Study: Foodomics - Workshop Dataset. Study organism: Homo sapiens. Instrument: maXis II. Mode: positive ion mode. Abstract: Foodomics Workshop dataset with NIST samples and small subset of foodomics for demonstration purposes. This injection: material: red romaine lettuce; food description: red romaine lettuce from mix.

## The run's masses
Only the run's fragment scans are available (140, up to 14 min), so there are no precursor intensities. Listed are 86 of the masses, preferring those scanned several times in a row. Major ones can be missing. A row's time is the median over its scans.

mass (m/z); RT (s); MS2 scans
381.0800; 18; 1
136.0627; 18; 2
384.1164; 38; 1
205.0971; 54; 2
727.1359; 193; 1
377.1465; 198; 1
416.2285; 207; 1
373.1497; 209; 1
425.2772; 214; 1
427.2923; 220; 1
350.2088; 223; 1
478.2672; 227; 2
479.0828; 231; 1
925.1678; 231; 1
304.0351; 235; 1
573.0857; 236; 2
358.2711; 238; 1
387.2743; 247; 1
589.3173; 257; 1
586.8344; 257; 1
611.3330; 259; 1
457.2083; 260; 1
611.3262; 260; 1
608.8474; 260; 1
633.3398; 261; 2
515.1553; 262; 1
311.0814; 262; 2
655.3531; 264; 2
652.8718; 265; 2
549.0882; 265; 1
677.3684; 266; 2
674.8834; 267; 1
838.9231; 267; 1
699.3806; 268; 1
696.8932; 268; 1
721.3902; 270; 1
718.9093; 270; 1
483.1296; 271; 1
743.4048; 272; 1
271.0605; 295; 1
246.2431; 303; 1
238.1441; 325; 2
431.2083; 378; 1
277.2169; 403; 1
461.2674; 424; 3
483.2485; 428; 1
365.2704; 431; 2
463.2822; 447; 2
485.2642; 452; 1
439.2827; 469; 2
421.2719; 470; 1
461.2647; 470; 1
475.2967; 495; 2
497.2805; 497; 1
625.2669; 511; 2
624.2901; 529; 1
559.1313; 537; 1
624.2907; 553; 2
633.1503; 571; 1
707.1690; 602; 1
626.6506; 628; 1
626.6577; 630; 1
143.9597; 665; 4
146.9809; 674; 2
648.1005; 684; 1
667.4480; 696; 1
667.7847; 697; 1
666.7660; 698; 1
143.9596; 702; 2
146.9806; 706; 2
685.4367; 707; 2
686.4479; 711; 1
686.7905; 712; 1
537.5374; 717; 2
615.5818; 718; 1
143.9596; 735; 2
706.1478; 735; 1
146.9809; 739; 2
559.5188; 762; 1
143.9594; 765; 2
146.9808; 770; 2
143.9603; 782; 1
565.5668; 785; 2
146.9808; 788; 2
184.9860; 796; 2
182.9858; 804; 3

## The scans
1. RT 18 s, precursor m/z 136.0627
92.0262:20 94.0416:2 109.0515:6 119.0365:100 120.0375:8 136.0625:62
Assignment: Putatively Adenine (C5H5N5, [M+H]+): Nc1nc[nH]c2ncnc1-2.
Peak assignments:
  109.0515 = C4H5N4+
  119.0365 = C5H3N4+
  136.0625 = precursor

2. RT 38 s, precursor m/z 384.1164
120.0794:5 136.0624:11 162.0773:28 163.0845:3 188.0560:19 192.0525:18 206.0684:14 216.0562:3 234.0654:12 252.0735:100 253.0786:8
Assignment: Level 2: S-N6-succinyladenosine | C14H17N5O8 | [M+H]+ | O=C(O)CC(Nc1ncnc2c1ncn2C1OC(CO)C(O)C1O)C(=O)O. Compound class: Nucleosides, nucleotides, and analogues / Purine nucleosides.
Peak assignments:
  136.0624 = C5H6N5+ protonated adenine
  188.0560 = C7H10NO5+
  192.0525 = C7H6N5O2+
  206.0684 = C8H8N5O2+
  234.0654 = C11H10N2O4+•
  252.0735 = C9H10N5O4+

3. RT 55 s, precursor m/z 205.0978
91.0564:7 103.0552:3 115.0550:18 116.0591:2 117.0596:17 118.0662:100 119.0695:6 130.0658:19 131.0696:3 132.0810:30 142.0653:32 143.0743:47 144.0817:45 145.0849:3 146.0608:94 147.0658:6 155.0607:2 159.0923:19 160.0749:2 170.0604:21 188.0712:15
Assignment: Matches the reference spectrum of Tryptophan. Formula C11H12N2O2, ion [M+H]+, structure c1ccc2[nH]cc(CC(N)C(=O)O)c2c1. Belongs to Organoheterocyclic compounds / Indoles and derivatives.
Peak assignments:
  115.0550 = C9H7+
  118.0662 = C8H8N+
  130.0658 = C9H8N+ indolylmethyl (quinolinium)
  132.0810 = C9H10N+
  142.0653 = C10H8N+
  143.0743 = C10H9N+•
  144.0817 = C10H10N+
  146.0608 = C9H8NO+
  159.0923 = C10H11N2+ tryptophan immonium
  170.0604 = C11H8NO+
  188.0712 = C11H10NO2+

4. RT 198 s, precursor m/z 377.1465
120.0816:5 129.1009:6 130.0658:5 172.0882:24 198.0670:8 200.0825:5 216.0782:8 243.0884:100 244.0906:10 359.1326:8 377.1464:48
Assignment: [M+H]+, C17H20N4O6, Cc1cc2nc3c(=O)[nH]c(=O)nc-3n(CC(O)C(O)C(O)CO)c2cc1C, Riboflavin [level 2].
Peak assignments:
  172.0882 = C10H10N3+
  198.0670 = C11H8N3O+
  200.0825 = C11H10N3O+
  377.1464 = precursor

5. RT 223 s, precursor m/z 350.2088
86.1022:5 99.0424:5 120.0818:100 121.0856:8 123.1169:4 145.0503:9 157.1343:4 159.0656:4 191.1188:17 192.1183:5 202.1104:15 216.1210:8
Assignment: Tentatively Ala-Phe-Ile, CCC(C)C(NC(=O)C(Cc1ccccc1)NC(=O)C(C)N)C(=O)O or a related isomer (C18H27N3O4, [M+H]+). Confidence 0.51.
Peak assignments:
  120.0818 = C8H10N+
  123.1169 = C9H15+
  145.0503 = C6H9O4+
  157.1343 = C8H17N2O+
  191.1188 = C11H15N2O+
  202.1104 = C12H14N2O+•

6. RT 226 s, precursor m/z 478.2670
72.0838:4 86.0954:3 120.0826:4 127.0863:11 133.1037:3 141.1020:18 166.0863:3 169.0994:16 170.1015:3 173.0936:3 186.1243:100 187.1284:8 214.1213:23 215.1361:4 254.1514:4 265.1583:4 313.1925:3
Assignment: Ion C23H36N5O6+, likely [M+H]+ of C23H35N5O6; structure open. Confidence 0.96. Likely class: Polypeptides.
Peak assignments:
  127.0863 = C6H11N2O+
  141.1020 = C7H13N2O+
  186.1243 = C8H16N3O2+
Ranked candidates for C23H35N5O6 [M+H]+:
  CC(C)C(NC(=O)C(N)CC(N)=O)C(=O)NC(C(=O)NC(Cc1ccccc1)C(=O)O)C(C)C (in silico): 17%
  none of these: 83%

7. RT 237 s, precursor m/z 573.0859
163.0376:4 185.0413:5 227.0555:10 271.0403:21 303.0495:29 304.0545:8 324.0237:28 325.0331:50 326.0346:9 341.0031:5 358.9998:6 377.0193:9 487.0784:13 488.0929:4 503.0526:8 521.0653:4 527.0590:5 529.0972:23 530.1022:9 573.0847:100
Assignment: [M+Na]+ of C24H22O15. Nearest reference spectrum Quercetin 3-O-malonylglucoside, C(=O)(O)CC(=O)OCC1OC(Oc2c(-c3ccc(O)c(O)c3)oc3cc(O)cc(O)c3c2=O)C(O)C(O)C1O; the fit is partial, so an isomer is as likely. Belongs to Phenylpropanoids and polyketides / Flavonoids.
Peak assignments:
  227.0555 = C10H11O6+
  324.0237 = C15H9NaO7+•
  325.0331 = C15H10NaO7+
  529.0972 = C23H22NaO13+
  573.0847 = precursor

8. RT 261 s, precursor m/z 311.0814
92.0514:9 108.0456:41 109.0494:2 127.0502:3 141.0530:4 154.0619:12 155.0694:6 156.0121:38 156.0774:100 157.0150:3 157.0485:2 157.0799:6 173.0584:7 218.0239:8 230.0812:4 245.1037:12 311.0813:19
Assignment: [M+H]+ of C12H14N4O4S, probably Sulfadimethoxine, COc1cc(NS(=O)(=O)c2ccc(N)cc2)nc(OC)n1. Confidence 0.79. Likely class: Benzene and substituted derivatives.
Peak assignments:
  108.0456 = C6H6NO+
  154.0619 = C6H8N3O2+
  156.0121 = C6H6NO2S+
  156.0774 = C6H10N3O2+
  218.0239 = C6H8N3O4S+
  245.1037 = C12H13N4O2+
  311.0813 = precursor
Ranked candidates for C12H14N4O4S [M+H]+:
  Sulfadimethoxine, COc1cc(NS(=O)(=O)c2ccc(N)cc2)nc(OC)n1: 79%
  sulphamoprine, COc1cc(OC)nc(NS(=O)(=O)c2ccc(N)cc2)n1: 9%
  Sulfadoxine, COc1ncnc(NS(=O)(=O)c2ccc(N)cc2)c1OC: 5%
  none of these: 7%

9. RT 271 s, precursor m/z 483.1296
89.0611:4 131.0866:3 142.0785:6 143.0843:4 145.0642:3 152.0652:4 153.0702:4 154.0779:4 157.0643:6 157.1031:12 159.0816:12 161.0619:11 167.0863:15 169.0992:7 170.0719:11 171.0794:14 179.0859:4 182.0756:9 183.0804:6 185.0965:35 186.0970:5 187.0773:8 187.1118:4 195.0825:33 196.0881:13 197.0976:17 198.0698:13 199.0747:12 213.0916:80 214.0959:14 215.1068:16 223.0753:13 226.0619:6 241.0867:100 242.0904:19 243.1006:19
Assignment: [M+H]+ of C25H22O10; probably lactucopicrin, C=C1C(=O)OC2C3C(COC(=O)C(=O)O)=CC(=O)C3=C(C)CC(OC(=O)Cc3ccc(O)cc3)C12 or a near isomer. Confidence 0.80.
Peak assignments:
  157.0643 = C11H9O+
  159.0816 = C11H11O+
  167.0863 = C13H11+
  183.0804 = C13H11O+
  185.0965 = C13H13O+
  197.0976 = C14H13O+
  199.0747 = C13H11O2+
  213.0916 = C14H13O2+
  215.1068 = C14H15O2+
  223.0753 = C15H11O2+
  241.0867 = C15H13O3+
Ranked candidates for C25H22O10 [M+H]+:
  lactucopicrin, C=C1C(=O)OC2C3C(COC(=O)C(=O)O)=CC(=O)C3=C(C)CC(OC(=O)Cc3ccc(O)cc3)C12: 48%
  none of these: 52%

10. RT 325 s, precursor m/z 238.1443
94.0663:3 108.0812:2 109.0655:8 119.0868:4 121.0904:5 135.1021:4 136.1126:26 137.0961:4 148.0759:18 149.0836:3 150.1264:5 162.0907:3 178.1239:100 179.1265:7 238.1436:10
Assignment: Ion C13H20NO3+, likely [M+H]+ of C13H19NO3; structure open. Confidence 0.86.
Peak assignments:
  109.0655 = C7H9O+
  135.1021 = C6H15O3+
  136.1126 = C9H14N+
  137.0961 = C9H13O+
  148.0759 = C9H10NO+
  178.1239 = C11H16NO+
  238.1436 = precursor

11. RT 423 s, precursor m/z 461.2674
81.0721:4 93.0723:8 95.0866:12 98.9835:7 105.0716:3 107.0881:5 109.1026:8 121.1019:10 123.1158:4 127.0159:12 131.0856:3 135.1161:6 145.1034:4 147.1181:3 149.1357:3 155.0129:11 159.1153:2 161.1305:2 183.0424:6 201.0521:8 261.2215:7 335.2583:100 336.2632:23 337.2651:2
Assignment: Ion C23H42O7P+, likely [M+H]+ of C23H41O7P; structure open. Confidence 1.00. Likely class: Glycerophospholipids.
Peak assignments:
  95.0866 = C7H11+
  98.9835 = H4O4P+
  121.1019 = C9H13+
  127.0159 = C2H8O4P+
  183.0424 = C5H12O5P+
  201.0521 = C5H14O6P+
  261.2215 = C18H29O+
  335.2583 = C21H35O3+
Ranked candidates for C23H41O7P [M+H]+:
  CCC=CCC=CCC=CCCCCCCCC(=O)OCC(O)COP(=O)(O)OCC: 44%
  CCC=CCC=CCC=CCCCCCCCC(=O)OC(CO)COP(=O)(O)OCC (in silico): 4%
  none of these: 52%

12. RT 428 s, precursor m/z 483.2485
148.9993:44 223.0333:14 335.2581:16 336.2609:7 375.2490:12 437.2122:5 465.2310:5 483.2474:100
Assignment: Comes out with scan 11, and the two masses fit one molecule, C23H41O7P, as [M+H]+ there and [M+Na]+ here. Tentatively CCC=CCC=CCC=CCCCCCCCC(=O)OCC(O)COP(=O)(O)OCC or a related isomer (C23H41O7P, [M+Na]+). Confidence 0.52. Likely class: Glycerophospholipids. This ion alone may not settle the call.

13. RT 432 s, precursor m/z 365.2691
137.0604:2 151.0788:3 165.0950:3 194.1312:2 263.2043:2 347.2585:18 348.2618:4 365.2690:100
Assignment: Ion C22H37O4+, likely [M+H]+ of C22H36O4; structure open. Confidence 0.94.
Peak assignments:
  137.0604 = C8H9O2+
  194.1312 = C12H18O2+•
  347.2585 = C22H35O3+
  365.2690 = precursor

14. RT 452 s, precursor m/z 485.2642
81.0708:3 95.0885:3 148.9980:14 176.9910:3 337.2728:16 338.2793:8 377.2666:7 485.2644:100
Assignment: Tentatively CCCCCC=CCC=CCCCCCCCC(=O)OCC(O)COP(=O)(O)OCC or a related isomer (C23H43O7P, [M+Na]+). Confidence 0.52.
Peak assignments:
  81.0708 = C6H9+
  148.9980 = C2H7NaO4P+
  377.2666 = C21H38NaO4+
  485.2644 = precursor
Ranked candidates for C23H43O7P [M+Na]+:
  CCCCCC=CCC=CCCCCCCCC(=O)OCC(O)COP(=O)(O)OCC: 35%
  CCCCCC=CCC=CCCCCCCCC(=O)OCC(O)COP(=O)(OC)OC (in silico): 7%
  none of these: 58%

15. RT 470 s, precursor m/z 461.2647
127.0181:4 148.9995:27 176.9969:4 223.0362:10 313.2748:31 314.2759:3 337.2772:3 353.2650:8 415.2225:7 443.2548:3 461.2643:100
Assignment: Tentatively CCCCCCCCCCCCCCCC(=O)OCC(O)COP(=O)(O)OCC or a related isomer (C21H43O7P, [M+Na]+). Confidence 0.69. Likely class: Glycerophospholipids.
Peak assignments:
  313.2748 = C19H37O3+
  415.2225 = C19H37NaO6P+
  443.2548 = C21H41NaO6P+
  461.2643 = precursor

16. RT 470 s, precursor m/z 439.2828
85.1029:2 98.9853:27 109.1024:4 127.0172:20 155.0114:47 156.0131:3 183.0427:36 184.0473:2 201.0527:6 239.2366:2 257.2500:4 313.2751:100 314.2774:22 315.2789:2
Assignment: Elutes with scan 15, and the two masses fit one molecule, C21H43O7P, as [M+Na]+ there and [M+H]+ here. Tentatively CCCCCCCCCCCCCCCC(=O)OCC(O)COP(=O)(O)OCC or a related isomer (C21H43O7P, [M+H]+). Confidence 0.69.
Peak assignments:
  98.9853 = H4O4P+
  155.0114 = C3H8O5P+
  183.0427 = C5H12O5P+
  201.0527 = C5H14O6P+
  313.2751 = C19H37O3+

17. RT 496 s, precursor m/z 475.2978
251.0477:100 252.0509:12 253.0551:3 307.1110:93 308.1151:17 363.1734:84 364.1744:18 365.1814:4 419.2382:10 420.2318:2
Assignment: Ion C28H44O4P+, likely [M+H]+ of C28H43O4P; structure open. Confidence 0.90. Likely class: Organic phosphoric acids and derivatives.
Peak assignments:
  251.0477 = C12H12O4P+
  307.1110 = C16H20O4P+
  363.1734 = C20H28O4P+

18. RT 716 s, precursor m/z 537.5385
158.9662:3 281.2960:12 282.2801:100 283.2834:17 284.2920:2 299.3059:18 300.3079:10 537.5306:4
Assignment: Tentatively N-[2-(hexadecanoylamino)ethyl]hexadecanamide, CCCCCCCCCCCCCCCC(=O)NCCNC(=O)CCCCCCCCCCCCCCC or a related isomer (C34H68N2O2, [M+H]+). Confidence 0.68. Likely class: Fatty Acyls.
Peak assignments:
  281.2960 = C18H37N2+
  282.2801 = C18H36NO+
  299.3059 = C18H39N2O+
  537.5306 = precursor

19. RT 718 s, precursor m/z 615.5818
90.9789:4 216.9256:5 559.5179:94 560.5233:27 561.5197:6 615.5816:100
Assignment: Tentatively CCCCCCCCCCCCCCCCCC(=O)NCCNC(=O)CCCCCCCCCCCCCCCCC or a related isomer (C38H76N2O2, [M+Na]+). Confidence 0.66. Likely class: Fatty Acyls. This ion alone may not settle the call.
Peak assignments:
  559.5179 = C34H68N2NaO2+
  615.5816 = precursor

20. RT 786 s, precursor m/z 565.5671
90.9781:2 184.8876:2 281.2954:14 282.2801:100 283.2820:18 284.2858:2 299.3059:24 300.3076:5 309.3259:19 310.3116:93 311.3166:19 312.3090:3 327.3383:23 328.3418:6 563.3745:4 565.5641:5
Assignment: Tentatively N-[2-(hexadecanoylamino)ethyl]octadecanamide, CCCCCCCCCCCCCCCCCC(=O)NCCNC(=O)CCCCCCCCCCCCCCC or a related isomer (C36H72N2O2, [M+H]+). Confidence 0.52. Likely class: Fatty Acyls.
Peak assignments:
  281.2954 = C18H37N2+
  282.2801 = C18H36NO+
  299.3059 = C18H39N2O+
  309.3259 = C20H41N2+
  310.3116 = C20H40NO+
  327.3383 = C20H43N2O+
  565.5641 = precursor
Ranked candidates for C36H72N2O2 [M+H]+:
  N-[2-(hexadecanoylamino)ethyl]octadecanamide, CCCCCCCCCCCCCCCCCC(=O)NCCNC(=O)CCCCCCCCCCCCCCC: 43%
  none of these: 57%

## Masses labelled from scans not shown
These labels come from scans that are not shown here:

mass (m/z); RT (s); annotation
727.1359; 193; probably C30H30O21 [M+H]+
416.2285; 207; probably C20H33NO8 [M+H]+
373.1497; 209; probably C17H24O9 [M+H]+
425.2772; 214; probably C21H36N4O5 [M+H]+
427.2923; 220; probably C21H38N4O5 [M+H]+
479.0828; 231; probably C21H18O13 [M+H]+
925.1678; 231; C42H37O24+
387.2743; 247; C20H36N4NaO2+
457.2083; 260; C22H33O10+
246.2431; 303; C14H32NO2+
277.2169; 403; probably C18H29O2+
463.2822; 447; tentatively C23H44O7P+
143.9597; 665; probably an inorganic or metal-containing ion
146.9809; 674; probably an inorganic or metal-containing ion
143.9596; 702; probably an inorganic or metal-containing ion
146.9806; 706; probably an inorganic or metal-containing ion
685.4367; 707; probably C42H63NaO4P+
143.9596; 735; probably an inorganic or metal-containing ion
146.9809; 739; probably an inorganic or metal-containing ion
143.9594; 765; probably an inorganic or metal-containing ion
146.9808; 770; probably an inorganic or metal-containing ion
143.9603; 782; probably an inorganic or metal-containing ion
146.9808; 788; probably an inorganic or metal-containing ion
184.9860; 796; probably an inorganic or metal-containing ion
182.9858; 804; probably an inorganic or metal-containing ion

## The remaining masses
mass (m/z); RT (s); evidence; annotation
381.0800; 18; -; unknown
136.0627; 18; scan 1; putatively Adenine, C5H5N5 [M+H]+
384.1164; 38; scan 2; putatively S-N6-succinyladenosine, C14H17N5O8 [M+H]+
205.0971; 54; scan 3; putatively Tryptophan, C11H12N2O2 [M+H]+
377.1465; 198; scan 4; putatively Riboflavin, C17H20N4O6 [M+H]+
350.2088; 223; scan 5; tentatively Ala-Phe-Ile or an isomer, C18H27N3O4 [M+H]+
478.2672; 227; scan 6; probably C23H35N5O6 [M+H]+
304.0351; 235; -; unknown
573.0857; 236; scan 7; tentatively Quercetin 3-O-malonylglucoside or an isomer, C24H22O15 [M+Na]+
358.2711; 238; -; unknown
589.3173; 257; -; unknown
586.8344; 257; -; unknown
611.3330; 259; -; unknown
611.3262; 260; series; likely an ethoxylated polymer, in a series with steps of C2H4O
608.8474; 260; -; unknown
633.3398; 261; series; likely an ethoxylated polymer, in a series with steps of C2H4O
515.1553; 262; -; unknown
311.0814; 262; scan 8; likely Sulfadimethoxine, C12H14N4O4S [M+H]+, often an added standard
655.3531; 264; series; likely an ethoxylated polymer, in a series with steps of C2H4O
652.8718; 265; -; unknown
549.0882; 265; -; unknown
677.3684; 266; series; likely an ethoxylated polymer, in a series with steps of C2H4O
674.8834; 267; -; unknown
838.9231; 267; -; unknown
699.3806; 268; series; likely an ethoxylated polymer, in a series with steps of C2H4O
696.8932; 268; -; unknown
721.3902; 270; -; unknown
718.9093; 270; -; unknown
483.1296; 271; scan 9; likely lactucopicrin or an isomer, C25H22O10 [M+H]+
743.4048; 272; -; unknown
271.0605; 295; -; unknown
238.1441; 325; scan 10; probably C13H19NO3 [M+H]+
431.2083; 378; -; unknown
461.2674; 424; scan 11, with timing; probably [M+H]+ of the molecule that gives 483.2485 (tentatively CCC=CCC=CCC=CCCCCCCCC(=O)OCC(O)COP(=O)(O)OCC or an isomer)
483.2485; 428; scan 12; tentatively CCC=CCC=CCC=CCCCCCCCC(=O)OCC(O)COP(=O)(O)OCC or an isomer, C23H41O7P [M+Na]+
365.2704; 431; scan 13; probably C22H36O4 [M+H]+
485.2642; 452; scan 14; tentatively CCCCCC=CCC=CCCCCCCCC(=O)OCC(O)COP(=O)(O)OCC or an isomer, C23H43O7P [M+Na]+
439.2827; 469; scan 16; tentatively CCCCCCCCCCCCCCCC(=O)OCC(O)COP(=O)(O)OCC or an isomer, C21H43O7P [M+H]+
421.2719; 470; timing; probably [M+H-H2O]+ of the molecule that gives 439.2827 (tentatively CCCCCCCCCCCCCCCC(=O)OCC(O)COP(=O)(O)OCC or an isomer)
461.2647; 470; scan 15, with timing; probably [M+Na]+ of the molecule that gives 439.2827 (tentatively CCCCCCCCCCCCCCCC(=O)OCC(O)COP(=O)(O)OCC or an isomer)
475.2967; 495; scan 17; probably C28H43O4P [M+H]+
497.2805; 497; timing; probably [M+Na]+ of the molecule that gives 475.2967 (C28H43O4P)
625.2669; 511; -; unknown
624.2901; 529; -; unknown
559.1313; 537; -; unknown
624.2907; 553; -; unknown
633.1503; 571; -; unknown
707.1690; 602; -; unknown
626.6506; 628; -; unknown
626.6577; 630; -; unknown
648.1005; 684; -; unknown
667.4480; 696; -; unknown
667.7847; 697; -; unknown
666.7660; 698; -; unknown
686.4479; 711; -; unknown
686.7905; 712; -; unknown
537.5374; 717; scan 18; tentatively N-[2-(hexadecanoylamino)ethyl]hexadecanamide or an isomer, C34H68N2O2 [M+H]+, usually a lab contaminant
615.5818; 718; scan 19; tentatively CCCCCCCCCCCCCCCCCC(=O)NCCNC(=O)CCCCCCCCCCCCCCCCC or an isomer, C38H76N2O2 [M+Na]+, usually a lab contaminant
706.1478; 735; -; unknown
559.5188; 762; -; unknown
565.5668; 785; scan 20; tentatively N-[2-(hexadecanoylamino)ethyl]octadecanamide or an isomer, C36H72N2O2 [M+H]+, usually a lab contaminant

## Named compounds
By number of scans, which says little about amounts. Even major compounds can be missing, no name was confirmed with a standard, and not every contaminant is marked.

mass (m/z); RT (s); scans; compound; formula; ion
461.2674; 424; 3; tentatively CCC=CCC=CCC=CCCCCCCCC(=O)OCC(O)COP(=O)(O)OCC or an isomer; C23H41O7P; probably [M+H]+
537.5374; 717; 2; tentatively N-[2-(hexadecanoylamino)ethyl]hexadecanamide or an isomer, usually a lab contaminant; C34H68N2O2; [M+H]+
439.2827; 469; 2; tentatively CCCCCCCCCCCCCCCC(=O)OCC(O)COP(=O)(O)OCC or an isomer; C21H43O7P; [M+H]+
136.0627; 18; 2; putatively Adenine; C5H5N5; [M+H]+
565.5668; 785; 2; tentatively N-[2-(hexadecanoylamino)ethyl]octadecanamide or an isomer, usually a lab contaminant; C36H72N2O2; [M+H]+
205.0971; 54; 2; putatively Tryptophan; C11H12N2O2; [M+H]+
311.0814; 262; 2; likely Sulfadimethoxine, often an added standard; C12H14N4O4S; [M+H]+
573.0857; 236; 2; tentatively Quercetin 3-O-malonylglucoside or an isomer; C24H22O15; [M+Na]+
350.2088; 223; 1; tentatively Ala-Phe-Ile or an isomer; C18H27N3O4; [M+H]+
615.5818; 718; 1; tentatively CCCCCCCCCCCCCCCCCC(=O)NCCNC(=O)CCCCCCCCCCCCCCCCC or an isomer, usually a lab contaminant; C38H76N2O2; [M+Na]+
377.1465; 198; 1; putatively Riboflavin; C17H20N4O6; [M+H]+
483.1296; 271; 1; likely lactucopicrin or an isomer; C25H22O10; [M+H]+
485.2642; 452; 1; tentatively CCCCCC=CCC=CCCCCCCCC(=O)OCC(O)COP(=O)(O)OCC or an isomer; C23H43O7P; [M+Na]+
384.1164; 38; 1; putatively S-N6-succinyladenosine; C14H17N5O8; [M+H]+